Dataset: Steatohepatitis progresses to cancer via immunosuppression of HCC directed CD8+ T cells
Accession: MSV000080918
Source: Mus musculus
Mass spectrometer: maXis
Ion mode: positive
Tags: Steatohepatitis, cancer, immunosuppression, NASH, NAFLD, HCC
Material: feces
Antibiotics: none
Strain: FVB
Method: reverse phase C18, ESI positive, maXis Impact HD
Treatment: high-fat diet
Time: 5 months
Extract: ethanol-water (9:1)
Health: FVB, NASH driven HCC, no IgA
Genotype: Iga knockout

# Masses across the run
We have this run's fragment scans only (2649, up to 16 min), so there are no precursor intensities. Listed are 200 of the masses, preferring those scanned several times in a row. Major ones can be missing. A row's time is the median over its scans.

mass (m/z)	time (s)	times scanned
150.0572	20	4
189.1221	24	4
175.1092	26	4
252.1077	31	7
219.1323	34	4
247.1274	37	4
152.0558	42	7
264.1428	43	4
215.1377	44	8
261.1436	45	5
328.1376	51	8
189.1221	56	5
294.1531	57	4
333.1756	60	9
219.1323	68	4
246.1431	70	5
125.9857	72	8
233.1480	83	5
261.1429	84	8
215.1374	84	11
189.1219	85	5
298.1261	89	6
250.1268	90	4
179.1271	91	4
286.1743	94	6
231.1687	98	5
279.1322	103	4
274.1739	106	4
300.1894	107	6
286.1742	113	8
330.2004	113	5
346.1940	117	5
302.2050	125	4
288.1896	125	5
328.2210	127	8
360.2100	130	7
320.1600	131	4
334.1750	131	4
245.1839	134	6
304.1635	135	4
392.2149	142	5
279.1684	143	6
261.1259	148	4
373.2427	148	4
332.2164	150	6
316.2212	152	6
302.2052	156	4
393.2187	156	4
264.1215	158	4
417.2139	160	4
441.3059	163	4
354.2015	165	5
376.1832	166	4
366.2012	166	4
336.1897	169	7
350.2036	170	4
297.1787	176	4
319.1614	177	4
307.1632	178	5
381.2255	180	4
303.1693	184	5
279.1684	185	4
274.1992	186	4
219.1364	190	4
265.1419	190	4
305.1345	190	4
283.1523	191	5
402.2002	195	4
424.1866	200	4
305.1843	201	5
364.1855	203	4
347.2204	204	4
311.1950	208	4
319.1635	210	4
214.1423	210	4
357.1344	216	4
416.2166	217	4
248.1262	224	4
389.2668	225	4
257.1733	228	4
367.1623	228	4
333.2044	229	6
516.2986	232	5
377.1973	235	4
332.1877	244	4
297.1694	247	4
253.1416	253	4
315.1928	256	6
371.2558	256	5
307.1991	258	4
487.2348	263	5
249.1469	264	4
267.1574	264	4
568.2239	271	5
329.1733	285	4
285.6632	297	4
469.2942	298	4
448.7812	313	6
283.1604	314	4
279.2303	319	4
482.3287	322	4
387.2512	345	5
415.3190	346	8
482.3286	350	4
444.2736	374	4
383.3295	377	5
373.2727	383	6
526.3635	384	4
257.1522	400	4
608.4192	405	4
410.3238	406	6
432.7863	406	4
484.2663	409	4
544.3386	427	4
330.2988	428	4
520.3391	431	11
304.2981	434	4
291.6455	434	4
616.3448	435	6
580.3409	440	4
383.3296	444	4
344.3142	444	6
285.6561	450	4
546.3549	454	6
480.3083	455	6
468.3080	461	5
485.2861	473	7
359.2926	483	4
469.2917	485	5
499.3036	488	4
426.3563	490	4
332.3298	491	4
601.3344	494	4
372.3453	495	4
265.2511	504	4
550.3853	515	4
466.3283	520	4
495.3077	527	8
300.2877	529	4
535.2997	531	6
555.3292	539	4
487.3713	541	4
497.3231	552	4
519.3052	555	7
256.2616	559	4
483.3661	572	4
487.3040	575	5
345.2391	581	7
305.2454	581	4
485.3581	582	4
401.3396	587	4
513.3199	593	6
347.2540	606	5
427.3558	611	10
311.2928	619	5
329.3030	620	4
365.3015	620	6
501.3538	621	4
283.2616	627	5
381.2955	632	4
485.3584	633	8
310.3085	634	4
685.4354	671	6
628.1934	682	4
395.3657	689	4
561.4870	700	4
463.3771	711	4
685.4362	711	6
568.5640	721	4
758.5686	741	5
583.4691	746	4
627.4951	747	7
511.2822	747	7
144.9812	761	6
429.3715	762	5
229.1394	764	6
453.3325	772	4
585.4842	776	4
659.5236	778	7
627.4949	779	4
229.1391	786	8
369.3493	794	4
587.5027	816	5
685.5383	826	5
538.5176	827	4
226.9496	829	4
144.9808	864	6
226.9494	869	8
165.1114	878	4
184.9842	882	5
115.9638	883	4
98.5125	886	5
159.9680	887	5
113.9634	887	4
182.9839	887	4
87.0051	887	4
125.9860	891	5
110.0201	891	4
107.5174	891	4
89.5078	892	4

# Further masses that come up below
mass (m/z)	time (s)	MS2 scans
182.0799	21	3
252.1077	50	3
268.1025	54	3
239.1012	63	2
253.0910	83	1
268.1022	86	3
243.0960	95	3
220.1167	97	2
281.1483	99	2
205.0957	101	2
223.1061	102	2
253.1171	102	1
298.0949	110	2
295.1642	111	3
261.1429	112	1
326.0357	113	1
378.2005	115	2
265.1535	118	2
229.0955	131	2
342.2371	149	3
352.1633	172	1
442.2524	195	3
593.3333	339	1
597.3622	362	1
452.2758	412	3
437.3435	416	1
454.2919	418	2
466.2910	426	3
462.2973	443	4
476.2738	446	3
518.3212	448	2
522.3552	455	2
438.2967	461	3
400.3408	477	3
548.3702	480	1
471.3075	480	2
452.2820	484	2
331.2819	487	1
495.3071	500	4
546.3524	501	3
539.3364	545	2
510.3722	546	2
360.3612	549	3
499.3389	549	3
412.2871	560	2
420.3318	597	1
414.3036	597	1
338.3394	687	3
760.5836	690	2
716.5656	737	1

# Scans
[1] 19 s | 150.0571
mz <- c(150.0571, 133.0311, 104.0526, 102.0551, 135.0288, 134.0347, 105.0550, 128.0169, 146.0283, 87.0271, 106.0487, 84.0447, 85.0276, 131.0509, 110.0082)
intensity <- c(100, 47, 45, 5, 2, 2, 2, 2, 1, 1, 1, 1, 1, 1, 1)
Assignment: C5H11NO2S, seen as [M+H]+; assigned to Methionine, CSCCC(N)C(=O)O. (p = 0.91).
Ranked candidates for C5H11NO2S [M+H]+:
  Methionine, CSCCC(N)C(=O)O: 0.91
  something else: 0.09
Peak assignments:
  150.0571 = precursor
  133.0311 = C5H9O2S+ (loss of NH3)
  104.0526 = C4H10NS+ (loss of CH2O2)
  102.0551 = C4H8NO2+ (loss of CH4S)

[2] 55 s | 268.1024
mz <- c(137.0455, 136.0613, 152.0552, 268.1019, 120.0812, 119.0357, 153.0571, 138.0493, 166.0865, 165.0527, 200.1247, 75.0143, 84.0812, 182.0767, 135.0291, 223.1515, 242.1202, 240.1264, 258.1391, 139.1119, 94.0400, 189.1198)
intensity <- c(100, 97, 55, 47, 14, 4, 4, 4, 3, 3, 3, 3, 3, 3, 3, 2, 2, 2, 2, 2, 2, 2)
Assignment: [M+H]+ of C10H13N5O4, probably Adenosine, Nc1ncnc2c1ncn2C1OC(CO)C(O)C1O. (p = 0.76). Likely class: Purine nucleosides.
Ranked candidates for C10H13N5O4 [M+H]+:
  Adenosine, Nc1ncnc2c1ncn2C1OC(CO)C(O)C1O: 0.76
  something else: 0.24
Peak assignments:
  268.1019 = precursor
  152.0552 = C5H6N5O+ (loss of C5H8O3)
  137.0455 = C5H5N4O+ (loss of C5H9NO3)
  136.0613 = C5H6N5+ protonated adenine
  120.0812 = C8H10N+ (loss of C2H4N4O4)

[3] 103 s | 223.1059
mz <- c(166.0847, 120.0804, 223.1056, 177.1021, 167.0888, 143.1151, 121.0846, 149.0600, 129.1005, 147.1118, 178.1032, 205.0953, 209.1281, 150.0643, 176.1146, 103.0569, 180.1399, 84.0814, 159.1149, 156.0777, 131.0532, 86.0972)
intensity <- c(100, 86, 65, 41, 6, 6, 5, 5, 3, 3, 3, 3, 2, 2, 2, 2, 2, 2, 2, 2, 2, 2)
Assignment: [M+H]+ of Glycyl-L-phenylalanine (C11H14N2O3); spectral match. NCC(=O)NC(Cc1ccccc1)C(=O)O. Class: Carboxylic acids and derivatives.
Peak assignments:
  223.1056 = precursor
  205.0953 = C11H13N2O2+ (loss of H2O)
  177.1021 = C10H13N2O+ (loss of CH2O2)
  166.0847 = C9H12NO2+ (*NC(Cc1ccccc1)C(=O)O)
  149.0600 = C9H9O2+ (*C(Cc1ccccc1)C(=O)O)
  120.0804 = C8H10N+ phenylalanine immonium

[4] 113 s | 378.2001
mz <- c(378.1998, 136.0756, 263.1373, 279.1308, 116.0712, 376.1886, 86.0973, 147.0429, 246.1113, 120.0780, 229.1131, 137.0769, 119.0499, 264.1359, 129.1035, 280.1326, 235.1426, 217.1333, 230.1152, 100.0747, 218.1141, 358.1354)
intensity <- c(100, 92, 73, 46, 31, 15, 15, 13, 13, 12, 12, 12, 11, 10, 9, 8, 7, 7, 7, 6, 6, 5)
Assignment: [M+H]+ of C19H27N3O5; a weak lead is Val-Tyr-Pro, CC(C)C(N)C(=O)NC(Cc1ccc(O)cc1)C(=O)N1CCCC1C(=O)O or something close to it. (p = 0.52). Likely class: Carboxylic acids and derivatives.
Ranked candidates for C19H27N3O5 [M+H]+:
  Val-Tyr-Pro, CC(C)C(N)C(=O)NC(Cc1ccc(O)cc1)C(=O)N1CCCC1C(=O)O: 0.13
  NCCCCC(=O)NC(Cc1ccc(O)cc1)C(=O)N1CCCC1C(=O)O (in silico): 0.11
  Tyr-Val-Pro, CC(C)C(NC(=O)C(N)Cc1ccc(O)cc1)C(=O)N1CCCC1C(=O)O: 0.07
  something else: 0.69
Peak assignments:
  378.1998 = precursor
  279.1308 = C14H19N2O4+ (loss of C5H9NO)
  263.1373 = C14H19N2O3+ (loss of C5H9NO2)
  246.1113 = C14H16NO3+ (loss of C5H12N2O2)
  235.1426 = C13H19N2O2+ (loss of C6H9NO3)
  217.1333 = C13H17N2O+ (loss of C6H11NO4)
  147.0429 = C9H7O2+
  136.0756 = C8H10NO+
  129.1035 = C6H13N2O+
  119.0499 = C8H7O+
  116.0712 = C5H10NO2+
  100.0747 = C5H10NO+
  86.0973 = C5H12N+

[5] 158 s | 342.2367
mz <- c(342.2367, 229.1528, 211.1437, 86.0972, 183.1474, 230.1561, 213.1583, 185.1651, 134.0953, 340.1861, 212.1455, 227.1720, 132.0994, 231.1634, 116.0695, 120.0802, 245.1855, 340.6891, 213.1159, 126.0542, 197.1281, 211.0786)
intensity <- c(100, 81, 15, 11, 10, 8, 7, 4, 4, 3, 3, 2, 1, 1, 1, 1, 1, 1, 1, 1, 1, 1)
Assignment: C17H31N3O4, [M+H]+: diprotin A or an isomer (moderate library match). CCC(C)C(N)C(=O)N1CCCC1C(=O)NC(C(=O)O)C(C)CC.
Peak assignments:
  342.2367 = precursor
  229.1528 = C11H21N2O3+ (loss of C6H11NO)
  211.1437 = C11H19N2O2+ (loss of C6H13NO2)
  183.1474 = C10H19N2O+ (loss of C7H13NO3)
  132.0994 = C6H14NO2+
  126.0542 = C6H8NO2+
  86.0972 = C5H12N+

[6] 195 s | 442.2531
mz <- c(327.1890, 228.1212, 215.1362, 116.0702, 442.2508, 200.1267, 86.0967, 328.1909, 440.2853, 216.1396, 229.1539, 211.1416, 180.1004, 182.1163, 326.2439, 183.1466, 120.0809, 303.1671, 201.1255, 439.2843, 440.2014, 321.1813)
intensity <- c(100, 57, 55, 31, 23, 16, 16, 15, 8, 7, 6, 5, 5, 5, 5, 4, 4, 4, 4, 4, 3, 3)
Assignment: [M+H]+ of C21H35N3O7; a weak lead is COC(=O)CCC(=O)NC(CC(C)C)C(=O)NC(C(=O)N1CCCC1C(=O)O)C(C)C or something close to it. (p = 0.52). Likely class: Carboxylic acids and derivatives.
Ranked candidates for C21H35N3O7 [M+H]+:
  COC(=O)CCC(=O)NC(CC(C)C)C(=O)NC(C(=O)N1CCCC1C(=O)O)C(C)C: 0.11
  CC(C)CC(NC(=O)CCCC(=O)O)C(=O)NC(C(=O)N1CCCC1C(=O)O)C(C)C (in silico): 0.03
  something else: 0.86
Peak assignments:
  442.2508 = precursor
  327.1890 = C16H27N2O5+ (loss of C5H9NO2)
  326.2439 = C17H32N3O3+ (loss of C4H4O4)
  229.1539 = C11H21N2O3+
  228.1212 = C11H18NO4+
  215.1362 = C10H19N2O3+
  211.1416 = C11H19N2O2+
  200.1267 = C10H18NO3+
  183.1466 = C10H19N2O+
  182.1163 = C10H16NO2+
  180.1004 = C10H14NO2+
  120.0809 = C8H10N+
  116.0702 = C5H10NO2+
  86.0967 = C5H12N+

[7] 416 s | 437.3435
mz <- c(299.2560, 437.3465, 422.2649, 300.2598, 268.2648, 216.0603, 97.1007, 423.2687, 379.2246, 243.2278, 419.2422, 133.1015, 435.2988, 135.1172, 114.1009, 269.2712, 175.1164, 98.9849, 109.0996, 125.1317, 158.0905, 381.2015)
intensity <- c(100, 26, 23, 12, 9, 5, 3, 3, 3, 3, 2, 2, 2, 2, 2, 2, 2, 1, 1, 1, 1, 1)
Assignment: Likely the lipid FA 18:2 amide of arginine (C24H44N4O3, [M+H]+). This scan alone may not settle the call. (p = 0.81).
Peak assignments:
  437.3465 = precursor
  299.2560 = C18H35O3+ (loss of C6H10N4)
  268.2648 = C17H34NO+ (loss of C7H11N3O2)

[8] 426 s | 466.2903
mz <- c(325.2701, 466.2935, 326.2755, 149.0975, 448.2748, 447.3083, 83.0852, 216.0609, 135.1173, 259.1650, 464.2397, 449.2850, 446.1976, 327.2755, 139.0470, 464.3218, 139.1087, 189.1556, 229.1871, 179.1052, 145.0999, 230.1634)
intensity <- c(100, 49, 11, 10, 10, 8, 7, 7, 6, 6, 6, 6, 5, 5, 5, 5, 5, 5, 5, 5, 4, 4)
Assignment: [M+H]+ of LPE 17:1, C22H44NO7P (rule-based lipid annotation).
Peak assignments:
  466.2935 = precursor
  448.2748 = C22H43NO6P+ (loss of H2O)
  325.2701 = C20H37O3+ (loss of C2H8NO4P)
  216.0609 = C5H15NO6P+
  179.1052 = C11H15O2+
  145.0999 = C11H13+
  135.1173 = C10H15+
  83.0852 = C6H11+

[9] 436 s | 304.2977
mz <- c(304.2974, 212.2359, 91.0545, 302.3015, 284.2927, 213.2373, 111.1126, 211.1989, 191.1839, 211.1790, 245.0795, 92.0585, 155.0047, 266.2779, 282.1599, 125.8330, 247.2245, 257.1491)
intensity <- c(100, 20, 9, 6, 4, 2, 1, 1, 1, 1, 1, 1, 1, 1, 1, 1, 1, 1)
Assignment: Benzododecinium, CCCCCCCCCCCC[N+](C)(C)Cc1ccccc1 or a close isomer (C21H38N, [M]+). (p = 0.97). Likely class: Benzene and substituted derivatives.
Peak assignments:
  304.2974 = precursor
  212.2359 = C14H30N+ (loss of C7H8)
  91.0545 = C7H7+

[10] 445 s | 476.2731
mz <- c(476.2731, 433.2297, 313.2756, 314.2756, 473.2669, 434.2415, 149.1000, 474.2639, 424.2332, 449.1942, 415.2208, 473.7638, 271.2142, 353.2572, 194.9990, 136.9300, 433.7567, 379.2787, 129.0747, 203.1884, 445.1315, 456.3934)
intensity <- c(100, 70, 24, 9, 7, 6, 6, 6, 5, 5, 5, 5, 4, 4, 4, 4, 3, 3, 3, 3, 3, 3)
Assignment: A weak lead: LPE 16:0, C21H44NO7P, [M+Na]+. (p = 0.60).
Peak assignments:
  476.2731 = precursor
  433.2297 = C19H39NaO7P+ (loss of C2H5N)
  415.2208 = C19H37NaO6P+ (loss of C2H7NO)
  379.2787 = C21H40NaO4+ (loss of H4NO3P)
  313.2756 = C19H37O3+ (loss of C2H7NNaO4P)

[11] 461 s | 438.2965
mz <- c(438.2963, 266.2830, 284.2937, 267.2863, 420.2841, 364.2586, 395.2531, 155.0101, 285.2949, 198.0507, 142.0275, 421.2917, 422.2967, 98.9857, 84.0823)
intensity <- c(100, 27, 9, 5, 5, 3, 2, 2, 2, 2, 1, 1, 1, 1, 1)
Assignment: Level 3: C21H44NO6P | [M+H]+ | LPE O-16:1 or isomer. Class: ether lysophosphatidylethanolamine.
Peak assignments:
  438.2963 = precursor
  420.2841 = C21H43NO5P+ (loss of H2O)
  364.2586 = C18H39NO4P+ (loss of C3H6O2)
  284.2937 = C18H38NO+ (loss of C3H7O5P)
  266.2830 = C18H36N+ (loss of C3H9O6P)
  198.0507 = C5H13NO5P+
  155.0101 = C3H8O5P+
  84.0823 = C5H10N+

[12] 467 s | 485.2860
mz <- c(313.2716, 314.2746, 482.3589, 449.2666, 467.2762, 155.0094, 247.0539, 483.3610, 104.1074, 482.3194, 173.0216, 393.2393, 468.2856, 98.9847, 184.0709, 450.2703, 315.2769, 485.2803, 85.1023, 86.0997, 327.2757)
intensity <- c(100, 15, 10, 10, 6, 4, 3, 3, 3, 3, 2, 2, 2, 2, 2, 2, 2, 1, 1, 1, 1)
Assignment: Level 3: C22H45O9P | [M+H]+ | LPG 16:0 or isomer. Compound class: lysophosphatidylglycerol.
Peak assignments:
  485.2803 = precursor
  449.2666 = C22H42O7P+ (loss of 2 H2O)
  313.2716 = C19H37O3+ (loss of C3H9O6P)
  155.0094 = C3H8O5P+

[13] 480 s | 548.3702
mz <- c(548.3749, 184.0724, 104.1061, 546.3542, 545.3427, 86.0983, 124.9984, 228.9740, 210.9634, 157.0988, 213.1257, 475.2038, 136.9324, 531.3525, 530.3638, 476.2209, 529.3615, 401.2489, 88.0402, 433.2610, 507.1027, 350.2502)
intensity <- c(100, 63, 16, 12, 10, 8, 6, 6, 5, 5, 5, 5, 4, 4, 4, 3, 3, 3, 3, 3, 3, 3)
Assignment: Lipid: LPC 20:2 (C28H54NO7P, [M+H]+). Double-bond position and branching are not determined.
Peak assignments:
  548.3749 = precursor
  530.3638 = C28H53NO6P+ (loss of H2O)
  184.0724 = C5H15NO4P+
  157.0988 = C12H13+
  124.9984 = C2H6O4P+
  104.1061 = C5H14NO+
  88.0402 = C3H6NO2+

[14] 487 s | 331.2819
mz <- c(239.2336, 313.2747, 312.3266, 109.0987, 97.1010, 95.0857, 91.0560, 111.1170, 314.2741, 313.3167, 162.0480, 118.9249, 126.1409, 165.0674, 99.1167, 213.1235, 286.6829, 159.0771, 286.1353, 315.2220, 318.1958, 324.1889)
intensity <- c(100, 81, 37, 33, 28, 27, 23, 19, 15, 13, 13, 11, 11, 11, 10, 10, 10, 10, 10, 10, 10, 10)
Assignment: A weak lead: MG 16:0, C19H38O4, [M+H]+. (p = 0.58).
Peak assignments:
  313.2747 = C19H37O3+ (loss of H2O)
  239.2336 = C16H31O+ (loss of C3H8O3)
  111.1170 = C8H15+
  99.1167 = C7H15+
  97.1010 = C7H13+
  95.0857 = C7H11+

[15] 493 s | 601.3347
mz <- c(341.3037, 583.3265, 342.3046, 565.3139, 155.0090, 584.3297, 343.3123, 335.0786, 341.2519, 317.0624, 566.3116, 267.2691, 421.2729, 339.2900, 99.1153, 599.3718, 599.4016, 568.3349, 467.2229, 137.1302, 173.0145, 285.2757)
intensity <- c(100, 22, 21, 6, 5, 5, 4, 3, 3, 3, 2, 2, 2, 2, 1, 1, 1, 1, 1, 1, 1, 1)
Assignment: Likely the lipid LPI 18:0 (C27H53O12P, [M+H]+). (p = 0.78).
Peak assignments:
  583.3265 = C27H52O11P+ (loss of H2O)
  565.3139 = C27H50O10P+ (loss of 2 H2O)
  341.3037 = C21H41O3+
  155.0090 = C3H8O5P+

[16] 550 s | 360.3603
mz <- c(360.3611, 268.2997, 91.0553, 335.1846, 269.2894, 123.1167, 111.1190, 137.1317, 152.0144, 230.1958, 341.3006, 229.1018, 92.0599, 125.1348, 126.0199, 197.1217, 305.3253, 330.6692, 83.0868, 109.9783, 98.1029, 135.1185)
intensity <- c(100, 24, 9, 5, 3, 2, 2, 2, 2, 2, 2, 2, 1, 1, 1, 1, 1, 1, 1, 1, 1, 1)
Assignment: [M]+ of C25H46N; a weak lead is Cetalkonium, CCCCCCCCCCCCCCCC[N+](C)(C)Cc1ccccc1 or something close to it. (p = 0.61). Likely class: Benzene and substituted derivatives.
Peak assignments:
  360.3611 = precursor
  268.2997 = C18H38N+ (loss of C7H8)
  137.1317 = C10H17+
  123.1167 = C9H15+
  91.0553 = C7H7+
  83.0868 = C6H11+

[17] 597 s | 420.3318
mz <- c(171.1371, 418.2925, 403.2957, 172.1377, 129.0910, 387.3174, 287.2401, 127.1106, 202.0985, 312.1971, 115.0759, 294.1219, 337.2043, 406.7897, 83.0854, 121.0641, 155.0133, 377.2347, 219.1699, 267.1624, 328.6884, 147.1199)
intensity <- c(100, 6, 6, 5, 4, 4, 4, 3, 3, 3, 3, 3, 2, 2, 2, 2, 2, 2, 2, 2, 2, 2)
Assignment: [M+NH4]+ of C22H42O6, probably Triethylene glycol bis(2-ethylhexanoate), CCCCC(CC)C(=O)OCCOCCOCCOC(=O)C(CC)CCCC. (p = 0.72).
Ranked candidates for C22H42O6 [M+NH4]+:
  Triethylene glycol bis(2-ethylhexanoate), CCCCC(CC)C(=O)OCCOCCOCCOC(=O)C(CC)CCCC: 0.72
  something else: 0.28
Peak assignments:
  171.1371 = C10H19O2+ (*CCOC(=O)C(CC)CCCC)

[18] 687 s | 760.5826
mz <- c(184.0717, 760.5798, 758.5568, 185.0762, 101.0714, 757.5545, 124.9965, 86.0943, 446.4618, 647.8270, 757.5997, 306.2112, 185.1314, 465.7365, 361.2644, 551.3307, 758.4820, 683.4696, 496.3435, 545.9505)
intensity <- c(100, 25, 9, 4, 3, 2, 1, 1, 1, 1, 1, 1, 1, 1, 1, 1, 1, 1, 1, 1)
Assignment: Fragments are those of a phosphatidylcholine. Mass fits PC 34:1, C42H82NO8P, as [M+H]+.
Peak assignments:
  760.5798 = precursor
  184.0717 = C5H15NO4P+

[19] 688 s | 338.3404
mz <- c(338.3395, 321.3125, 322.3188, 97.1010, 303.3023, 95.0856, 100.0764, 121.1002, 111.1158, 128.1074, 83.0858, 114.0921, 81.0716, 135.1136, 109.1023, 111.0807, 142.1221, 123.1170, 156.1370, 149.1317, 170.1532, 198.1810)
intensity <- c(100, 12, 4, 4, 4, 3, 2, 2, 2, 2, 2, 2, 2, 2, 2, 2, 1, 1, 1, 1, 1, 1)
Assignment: FA 22:1 amide, C22H43NO, [M+H]+ (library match). Class: fatty acid amide.
Peak assignments:
  338.3395 = precursor
  321.3125 = C22H41O+ (loss of NH3)
  303.3023 = C22H39+ (loss of H2O + NH3)
  170.1532 = C10H20NO+ (loss of C12H24)
  156.1370 = C9H18NO+ (loss of C13H26)
  149.1317 = C11H17+
  142.1221 = C8H16NO+ (loss of C14H28)
  128.1074 = C7H14NO+
  123.1170 = C9H15+
  121.1002 = C9H13+
  114.0921 = C6H12NO+
  111.1158 = C8H15+
  111.0807 = C7H11O+
  109.1023 = C8H13+
  100.0764 = C5H10NO+
  97.1010 = C7H13+
  95.0856 = C7H11+
  83.0858 = C6H11+

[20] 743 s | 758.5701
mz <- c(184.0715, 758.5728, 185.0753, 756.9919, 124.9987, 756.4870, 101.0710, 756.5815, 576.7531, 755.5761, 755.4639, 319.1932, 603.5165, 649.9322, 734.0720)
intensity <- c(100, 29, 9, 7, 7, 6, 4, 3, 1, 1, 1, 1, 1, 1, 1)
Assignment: [M+H]+ of PC 34:2, C42H80NO8P. (p = 0.95).
Peak assignments:
  758.5728 = precursor
  184.0715 = C5H15NO4P+
  124.9987 = C2H6O4P+

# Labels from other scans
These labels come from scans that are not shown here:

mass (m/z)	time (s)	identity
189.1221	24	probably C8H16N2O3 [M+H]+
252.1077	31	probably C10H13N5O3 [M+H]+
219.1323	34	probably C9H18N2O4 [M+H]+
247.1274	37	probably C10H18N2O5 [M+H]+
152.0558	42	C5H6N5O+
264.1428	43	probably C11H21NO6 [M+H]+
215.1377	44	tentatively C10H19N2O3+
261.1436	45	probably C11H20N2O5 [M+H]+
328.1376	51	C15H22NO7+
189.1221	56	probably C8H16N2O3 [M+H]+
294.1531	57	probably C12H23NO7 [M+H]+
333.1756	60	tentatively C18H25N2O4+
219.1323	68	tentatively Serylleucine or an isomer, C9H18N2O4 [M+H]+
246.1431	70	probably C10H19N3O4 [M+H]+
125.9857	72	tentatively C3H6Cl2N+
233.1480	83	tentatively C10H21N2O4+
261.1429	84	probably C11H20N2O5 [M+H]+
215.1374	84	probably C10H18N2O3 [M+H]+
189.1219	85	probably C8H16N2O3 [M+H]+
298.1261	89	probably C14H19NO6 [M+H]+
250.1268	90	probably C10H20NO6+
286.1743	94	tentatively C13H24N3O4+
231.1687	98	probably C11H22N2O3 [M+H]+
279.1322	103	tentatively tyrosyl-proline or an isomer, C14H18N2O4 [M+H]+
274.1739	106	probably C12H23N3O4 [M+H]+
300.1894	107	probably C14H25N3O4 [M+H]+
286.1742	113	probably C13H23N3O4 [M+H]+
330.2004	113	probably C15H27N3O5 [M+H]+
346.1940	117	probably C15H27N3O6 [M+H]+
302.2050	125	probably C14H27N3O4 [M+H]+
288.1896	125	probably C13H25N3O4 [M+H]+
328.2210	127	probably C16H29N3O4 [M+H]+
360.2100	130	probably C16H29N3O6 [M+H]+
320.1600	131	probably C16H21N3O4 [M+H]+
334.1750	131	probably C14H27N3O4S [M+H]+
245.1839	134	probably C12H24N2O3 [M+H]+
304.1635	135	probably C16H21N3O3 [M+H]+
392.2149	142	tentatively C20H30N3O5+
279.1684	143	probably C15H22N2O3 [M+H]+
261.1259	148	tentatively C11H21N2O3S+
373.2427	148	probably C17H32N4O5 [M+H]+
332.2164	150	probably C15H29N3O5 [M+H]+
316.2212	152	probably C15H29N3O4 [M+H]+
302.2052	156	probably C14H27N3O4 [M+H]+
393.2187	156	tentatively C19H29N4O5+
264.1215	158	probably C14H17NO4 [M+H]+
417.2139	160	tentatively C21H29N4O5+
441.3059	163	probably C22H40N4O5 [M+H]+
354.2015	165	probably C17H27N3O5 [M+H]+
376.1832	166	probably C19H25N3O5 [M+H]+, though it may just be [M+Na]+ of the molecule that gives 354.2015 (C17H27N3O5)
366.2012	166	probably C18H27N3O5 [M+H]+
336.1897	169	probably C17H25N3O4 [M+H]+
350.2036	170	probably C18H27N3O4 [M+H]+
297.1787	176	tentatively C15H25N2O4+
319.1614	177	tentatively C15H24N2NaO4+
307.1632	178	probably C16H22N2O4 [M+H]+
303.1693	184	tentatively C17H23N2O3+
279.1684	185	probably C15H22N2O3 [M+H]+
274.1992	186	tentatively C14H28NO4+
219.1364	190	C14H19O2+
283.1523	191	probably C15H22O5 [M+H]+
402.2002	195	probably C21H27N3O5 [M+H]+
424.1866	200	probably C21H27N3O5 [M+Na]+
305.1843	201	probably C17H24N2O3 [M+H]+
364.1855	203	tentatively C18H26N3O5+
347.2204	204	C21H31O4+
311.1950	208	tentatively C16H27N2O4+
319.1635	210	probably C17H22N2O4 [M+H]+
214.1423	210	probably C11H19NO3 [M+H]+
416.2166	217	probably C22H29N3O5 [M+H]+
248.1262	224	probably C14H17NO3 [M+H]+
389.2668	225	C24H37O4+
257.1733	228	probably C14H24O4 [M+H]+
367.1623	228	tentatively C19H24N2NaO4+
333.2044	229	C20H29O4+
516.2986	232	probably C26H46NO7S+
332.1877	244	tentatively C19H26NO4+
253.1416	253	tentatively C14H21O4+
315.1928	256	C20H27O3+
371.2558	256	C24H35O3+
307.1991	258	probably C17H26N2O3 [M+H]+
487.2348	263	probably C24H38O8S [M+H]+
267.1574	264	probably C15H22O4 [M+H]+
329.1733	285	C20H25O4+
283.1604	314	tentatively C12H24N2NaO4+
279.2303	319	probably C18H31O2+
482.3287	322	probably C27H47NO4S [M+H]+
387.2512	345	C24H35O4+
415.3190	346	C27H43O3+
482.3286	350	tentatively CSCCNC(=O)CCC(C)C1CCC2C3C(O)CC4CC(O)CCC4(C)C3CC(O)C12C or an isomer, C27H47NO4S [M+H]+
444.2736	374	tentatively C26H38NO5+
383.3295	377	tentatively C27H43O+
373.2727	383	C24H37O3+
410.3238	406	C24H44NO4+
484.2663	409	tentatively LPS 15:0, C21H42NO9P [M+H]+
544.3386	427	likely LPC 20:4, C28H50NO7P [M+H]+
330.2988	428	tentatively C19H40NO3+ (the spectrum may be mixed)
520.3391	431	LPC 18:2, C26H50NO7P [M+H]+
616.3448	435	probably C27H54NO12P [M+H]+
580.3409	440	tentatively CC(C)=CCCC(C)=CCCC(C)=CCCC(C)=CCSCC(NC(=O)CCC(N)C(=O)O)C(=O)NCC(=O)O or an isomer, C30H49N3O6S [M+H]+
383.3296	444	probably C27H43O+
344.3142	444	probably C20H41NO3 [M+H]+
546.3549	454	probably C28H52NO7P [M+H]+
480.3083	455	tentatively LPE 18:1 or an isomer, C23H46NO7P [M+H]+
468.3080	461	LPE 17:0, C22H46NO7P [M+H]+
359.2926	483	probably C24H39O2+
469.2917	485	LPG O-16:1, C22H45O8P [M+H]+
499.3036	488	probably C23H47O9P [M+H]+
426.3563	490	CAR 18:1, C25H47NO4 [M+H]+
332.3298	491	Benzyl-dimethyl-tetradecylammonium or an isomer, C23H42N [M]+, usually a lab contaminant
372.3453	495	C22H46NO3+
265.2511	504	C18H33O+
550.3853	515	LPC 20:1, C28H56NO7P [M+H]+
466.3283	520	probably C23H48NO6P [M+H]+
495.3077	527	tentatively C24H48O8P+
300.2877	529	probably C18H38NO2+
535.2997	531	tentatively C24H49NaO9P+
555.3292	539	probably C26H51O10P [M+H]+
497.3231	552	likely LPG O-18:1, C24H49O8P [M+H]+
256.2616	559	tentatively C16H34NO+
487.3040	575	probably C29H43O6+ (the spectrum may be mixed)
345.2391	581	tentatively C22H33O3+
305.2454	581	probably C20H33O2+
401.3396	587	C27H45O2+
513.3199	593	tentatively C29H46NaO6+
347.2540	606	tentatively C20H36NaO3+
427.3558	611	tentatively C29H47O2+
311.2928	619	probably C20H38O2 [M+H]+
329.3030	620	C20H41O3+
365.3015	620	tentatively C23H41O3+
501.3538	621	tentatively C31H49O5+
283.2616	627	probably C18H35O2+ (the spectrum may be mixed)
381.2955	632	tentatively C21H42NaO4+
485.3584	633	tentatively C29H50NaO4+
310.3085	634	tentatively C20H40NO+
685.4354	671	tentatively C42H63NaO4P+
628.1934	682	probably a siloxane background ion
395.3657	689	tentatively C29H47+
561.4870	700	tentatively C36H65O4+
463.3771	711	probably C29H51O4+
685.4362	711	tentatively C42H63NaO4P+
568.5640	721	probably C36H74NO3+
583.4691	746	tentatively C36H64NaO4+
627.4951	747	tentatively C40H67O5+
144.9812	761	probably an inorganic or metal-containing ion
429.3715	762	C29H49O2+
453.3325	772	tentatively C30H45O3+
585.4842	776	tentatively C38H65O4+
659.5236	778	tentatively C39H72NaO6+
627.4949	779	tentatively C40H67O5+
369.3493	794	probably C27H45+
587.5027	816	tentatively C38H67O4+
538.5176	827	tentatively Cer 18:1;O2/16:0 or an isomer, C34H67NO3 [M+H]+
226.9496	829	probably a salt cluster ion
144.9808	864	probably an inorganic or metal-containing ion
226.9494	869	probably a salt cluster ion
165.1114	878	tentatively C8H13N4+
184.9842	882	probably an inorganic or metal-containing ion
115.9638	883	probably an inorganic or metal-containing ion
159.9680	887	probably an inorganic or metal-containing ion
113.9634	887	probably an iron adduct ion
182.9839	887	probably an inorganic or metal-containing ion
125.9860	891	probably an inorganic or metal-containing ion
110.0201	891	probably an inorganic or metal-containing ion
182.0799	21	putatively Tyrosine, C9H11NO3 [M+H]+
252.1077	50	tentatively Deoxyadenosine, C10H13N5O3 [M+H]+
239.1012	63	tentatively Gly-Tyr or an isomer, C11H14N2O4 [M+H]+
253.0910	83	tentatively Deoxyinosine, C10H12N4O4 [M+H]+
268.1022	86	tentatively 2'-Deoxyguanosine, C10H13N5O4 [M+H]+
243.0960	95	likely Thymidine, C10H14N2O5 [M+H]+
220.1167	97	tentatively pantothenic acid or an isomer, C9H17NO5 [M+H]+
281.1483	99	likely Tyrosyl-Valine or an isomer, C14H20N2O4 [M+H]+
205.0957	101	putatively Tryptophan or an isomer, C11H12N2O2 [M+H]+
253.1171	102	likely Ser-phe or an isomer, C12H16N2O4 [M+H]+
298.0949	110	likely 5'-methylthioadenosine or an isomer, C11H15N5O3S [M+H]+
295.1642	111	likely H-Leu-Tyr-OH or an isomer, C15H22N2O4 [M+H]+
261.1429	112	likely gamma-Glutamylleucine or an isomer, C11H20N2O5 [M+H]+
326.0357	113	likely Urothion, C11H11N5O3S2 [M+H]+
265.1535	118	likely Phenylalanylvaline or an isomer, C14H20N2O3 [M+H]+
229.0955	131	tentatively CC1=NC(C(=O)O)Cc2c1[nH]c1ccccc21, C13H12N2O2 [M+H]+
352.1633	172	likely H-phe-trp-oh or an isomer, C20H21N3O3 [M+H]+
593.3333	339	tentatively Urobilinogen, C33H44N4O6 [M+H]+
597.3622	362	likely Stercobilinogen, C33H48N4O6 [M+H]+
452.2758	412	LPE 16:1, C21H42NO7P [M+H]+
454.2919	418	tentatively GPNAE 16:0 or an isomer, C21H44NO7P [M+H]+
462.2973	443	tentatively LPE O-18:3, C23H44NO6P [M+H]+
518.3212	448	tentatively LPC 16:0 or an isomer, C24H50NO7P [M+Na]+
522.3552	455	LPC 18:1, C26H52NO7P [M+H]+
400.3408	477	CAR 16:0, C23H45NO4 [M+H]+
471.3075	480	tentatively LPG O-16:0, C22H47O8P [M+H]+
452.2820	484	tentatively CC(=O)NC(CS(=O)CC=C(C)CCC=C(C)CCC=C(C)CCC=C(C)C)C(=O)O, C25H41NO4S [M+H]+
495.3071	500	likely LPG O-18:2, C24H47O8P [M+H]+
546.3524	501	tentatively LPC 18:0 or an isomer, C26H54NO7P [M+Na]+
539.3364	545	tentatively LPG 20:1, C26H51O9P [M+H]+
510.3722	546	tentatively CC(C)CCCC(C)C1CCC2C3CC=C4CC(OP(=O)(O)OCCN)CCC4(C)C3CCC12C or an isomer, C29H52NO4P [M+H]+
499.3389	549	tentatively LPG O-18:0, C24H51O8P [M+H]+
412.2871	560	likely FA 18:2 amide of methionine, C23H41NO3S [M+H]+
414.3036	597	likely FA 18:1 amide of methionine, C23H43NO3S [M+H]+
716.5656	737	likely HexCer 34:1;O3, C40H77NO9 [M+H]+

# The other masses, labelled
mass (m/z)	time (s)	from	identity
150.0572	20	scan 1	Methionine, C5H11NO2S [M+H]+
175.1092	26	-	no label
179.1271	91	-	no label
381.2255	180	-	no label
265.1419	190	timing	probably [M+H-H2O]+ of the molecule that gives 283.1523 (C15H22O5)
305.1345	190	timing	probably [M+Na]+ of the molecule that gives 283.1523 (C15H22O5)
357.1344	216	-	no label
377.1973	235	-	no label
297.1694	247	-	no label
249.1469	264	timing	probably [M+H-H2O]+ of the molecule that gives 267.1574 (C15H22O4)
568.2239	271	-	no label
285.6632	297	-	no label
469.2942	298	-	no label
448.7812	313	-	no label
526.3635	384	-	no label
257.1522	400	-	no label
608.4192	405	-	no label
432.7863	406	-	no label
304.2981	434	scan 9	Benzododecinium or an isomer, C21H38N [M]+, usually a lab contaminant
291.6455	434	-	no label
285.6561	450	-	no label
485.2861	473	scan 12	tentatively LPG 16:0 or an isomer, C22H45O9P [M+H]+
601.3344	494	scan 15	likely LPI 18:0, C27H53O12P [M+H]+
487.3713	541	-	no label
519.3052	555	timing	probably [M+Na]+ of the molecule that gives 497.3231 (likely LPG O-18:1)
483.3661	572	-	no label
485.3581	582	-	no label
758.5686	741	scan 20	PC 34:2, C42H80NO8P [M+H]+
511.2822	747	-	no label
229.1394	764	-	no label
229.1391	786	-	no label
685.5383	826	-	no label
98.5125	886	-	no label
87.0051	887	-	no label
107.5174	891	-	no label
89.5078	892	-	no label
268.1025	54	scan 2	likely Adenosine, C10H13N5O4 [M+H]+
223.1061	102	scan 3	putatively Glycyl-L-phenylalanine, C11H14N2O3 [M+H]+
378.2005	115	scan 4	tentatively Val-Tyr-Pro or an isomer, C19H27N3O5 [M+H]+
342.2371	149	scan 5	tentatively diprotin A or an isomer, C17H31N3O4 [M+H]+
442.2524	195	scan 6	tentatively COC(=O)CCC(=O)NC(CC(C)C)C(=O)NC(C(=O)N1CCCC1C(=O)O)C(C)C or an isomer, C21H35N3O7 [M+H]+
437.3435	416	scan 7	likely FA 18:2 amide of arginine, C24H44N4O3 [M+H]+
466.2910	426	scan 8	LPE 17:1, C22H44NO7P [M+H]+
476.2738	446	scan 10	tentatively LPE 16:0, C21H44NO7P [M+Na]+
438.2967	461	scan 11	tentatively LPE O-16:1 or an isomer, C21H44NO6P [M+H]+
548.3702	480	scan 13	LPC 20:2, C28H54NO7P [M+H]+
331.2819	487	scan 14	tentatively MG 16:0, C19H38O4 [M+H]+
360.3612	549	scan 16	tentatively Cetalkonium or an isomer, C25H46N [M]+, usually a lab contaminant
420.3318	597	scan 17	likely Triethylene glycol bis(2-ethylhexanoate), C22H42O6 [M+NH4]+, usually a lab contaminant
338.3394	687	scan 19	putatively FA 22:1 amide, C22H43NO [M+H]+, usually a lab contaminant
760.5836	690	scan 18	PC 34:1, C42H82NO8P [M+H]+

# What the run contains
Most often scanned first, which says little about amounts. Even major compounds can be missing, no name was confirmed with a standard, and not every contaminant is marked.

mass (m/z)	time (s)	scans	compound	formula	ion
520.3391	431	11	LPC 18:2	C26H50NO7P	[M+H]+
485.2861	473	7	tentatively LPG 16:0 or an isomer	C22H45O9P	[M+H]+
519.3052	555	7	likely LPG O-18:1	C24H49O8P	probably [M+Na]+
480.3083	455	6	tentatively LPE 18:1 or an isomer	C23H46NO7P	[M+H]+
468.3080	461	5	LPE 17:0	C22H46NO7P	[M+H]+
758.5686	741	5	PC 34:2	C42H80NO8P	[M+H]+
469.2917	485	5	LPG O-16:1	C22H45O8P	[M+H]+
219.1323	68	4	tentatively Serylleucine or an isomer	C9H18N2O4	[M+H]+
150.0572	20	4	Methionine	C5H11NO2S	[M+H]+
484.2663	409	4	tentatively LPS 15:0	C21H42NO9P	[M+H]+
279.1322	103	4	tentatively tyrosyl-proline or an isomer	C14H18N2O4	[M+H]+
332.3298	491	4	Benzyl-dimethyl-tetradecylammonium or an isomer, usually a lab contaminant	C23H42N	[M]+
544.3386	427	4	likely LPC 20:4	C28H50NO7P	[M+H]+
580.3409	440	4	tentatively CC(C)=CCCC(C)=CCCC(C)=CCCC(C)=CCSCC(NC(=O)CCC(N)C(=O)O)C(=O)NCC(=O)O or an isomer	C30H49N3O6S	[M+H]+
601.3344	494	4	likely LPI 18:0	C27H53O12P	[M+H]+
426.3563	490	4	CAR 18:1	C25H47NO4	[M+H]+
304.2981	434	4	Benzododecinium or an isomer, usually a lab contaminant	C21H38N	[M]+
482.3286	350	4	tentatively CSCCNC(=O)CCC(C)C1CCC2C3C(O)CC4CC(O)CCC4(C)C3CC(O)C12C or an isomer	C27H47NO4S	[M+H]+
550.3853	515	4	LPC 20:1	C28H56NO7P	[M+H]+
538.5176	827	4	tentatively Cer 18:1;O2/16:0 or an isomer	C34H67NO3	[M+H]+
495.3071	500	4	likely LPG O-18:2	C24H47O8P	[M+H]+
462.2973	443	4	tentatively LPE O-18:3	C23H44NO6P	[M+H]+
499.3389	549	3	tentatively LPG O-18:0	C24H51O8P	[M+H]+
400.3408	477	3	CAR 16:0	C23H45NO4	[M+H]+
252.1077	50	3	tentatively Deoxyadenosine	C10H13N5O3	[M+H]+
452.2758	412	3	LPE 16:1	C21H42NO7P	[M+H]+
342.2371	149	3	tentatively diprotin A or an isomer	C17H31N3O4	[M+H]+
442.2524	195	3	tentatively COC(=O)CCC(=O)NC(CC(C)C)C(=O)NC(C(=O)N1CCCC1C(=O)O)C(C)C or an isomer	C21H35N3O7	[M+H]+
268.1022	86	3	tentatively 2'-Deoxyguanosine	C10H13N5O4	[M+H]+
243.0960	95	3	likely Thymidine	C10H14N2O5	[M+H]+
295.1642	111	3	likely H-Leu-Tyr-OH or an isomer	C15H22N2O4	[M+H]+
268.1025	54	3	likely Adenosine	C10H13N5O4	[M+H]+
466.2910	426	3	LPE 17:1	C22H44NO7P	[M+H]+
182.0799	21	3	putatively Tyrosine	C9H11NO3	[M+H]+
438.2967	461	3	tentatively LPE O-16:1 or an isomer	C21H44NO6P	[M+H]+
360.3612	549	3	tentatively Cetalkonium or an isomer, usually a lab contaminant	C25H46N	[M]+
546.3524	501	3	tentatively LPC 18:0 or an isomer	C26H54NO7P	[M+Na]+
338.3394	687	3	putatively FA 22:1 amide, usually a lab contaminant	C22H43NO	[M+H]+
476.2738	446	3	tentatively LPE 16:0	C21H44NO7P	[M+Na]+
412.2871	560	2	likely FA 18:2 amide of methionine	C23H41NO3S	[M+H]+
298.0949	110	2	likely 5'-methylthioadenosine or an isomer	C11H15N5O3S	[M+H]+
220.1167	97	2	tentatively pantothenic acid or an isomer	C9H17NO5	[M+H]+
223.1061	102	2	putatively Glycyl-L-phenylalanine	C11H14N2O3	[M+H]+
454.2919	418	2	tentatively GPNAE 16:0 or an isomer	C21H44NO7P	[M+H]+
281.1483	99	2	likely Tyrosyl-Valine or an isomer	C14H20N2O4	[M+H]+
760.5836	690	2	PC 34:1	C42H82NO8P	[M+H]+
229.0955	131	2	tentatively CC1=NC(C(=O)O)Cc2c1[nH]c1ccccc21	C13H12N2O2	[M+H]+
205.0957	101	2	putatively Tryptophan or an isomer	C11H12N2O2	[M+H]+
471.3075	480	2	tentatively LPG O-16:0	C22H47O8P	[M+H]+
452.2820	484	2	tentatively CC(=O)NC(CS(=O)CC=C(C)CCC=C(C)CCC=C(C)CCC=C(C)C)C(=O)O	C25H41NO4S	[M+H]+
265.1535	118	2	likely Phenylalanylvaline or an isomer	C14H20N2O3	[M+H]+
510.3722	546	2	tentatively CC(C)CCCC(C)C1CCC2C3CC=C4CC(OP(=O)(O)OCCN)CCC4(C)C3CCC12C or an isomer	C29H52NO4P	[M+H]+
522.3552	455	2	LPC 18:1	C26H52NO7P	[M+H]+
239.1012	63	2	tentatively Gly-Tyr or an isomer	C11H14N2O4	[M+H]+
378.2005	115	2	tentatively Val-Tyr-Pro or an isomer	C19H27N3O5	[M+H]+
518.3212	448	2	tentatively LPC 16:0 or an isomer	C24H50NO7P	[M+Na]+
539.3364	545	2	tentatively LPG 20:1	C26H51O9P	[M+H]+
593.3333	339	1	tentatively Urobilinogen	C33H44N4O6	[M+H]+
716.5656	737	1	likely HexCer 34:1;O3	C40H77NO9	[M+H]+
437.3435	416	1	likely FA 18:2 amide of arginine	C24H44N4O3	[M+H]+
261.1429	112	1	likely gamma-Glutamylleucine or an isomer	C11H20N2O5	[M+H]+
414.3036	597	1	likely FA 18:1 amide of methionine	C23H43NO3S	[M+H]+
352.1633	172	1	likely H-phe-trp-oh or an isomer	C20H21N3O3	[M+H]+
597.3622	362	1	likely Stercobilinogen	C33H48N4O6	[M+H]+
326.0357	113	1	likely Urothion	C11H11N5O3S2	[M+H]+
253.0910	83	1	tentatively Deoxyinosine	C10H12N4O4	[M+H]+
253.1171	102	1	likely Ser-phe or an isomer	C12H16N2O4	[M+H]+
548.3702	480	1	LPC 20:2	C28H54NO7P	[M+H]+
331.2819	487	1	tentatively MG 16:0	C19H38O4	[M+H]+
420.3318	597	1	likely Triethylene glycol bis(2-ethylhexanoate), usually a lab contaminant	C22H42O6	[M+NH4]+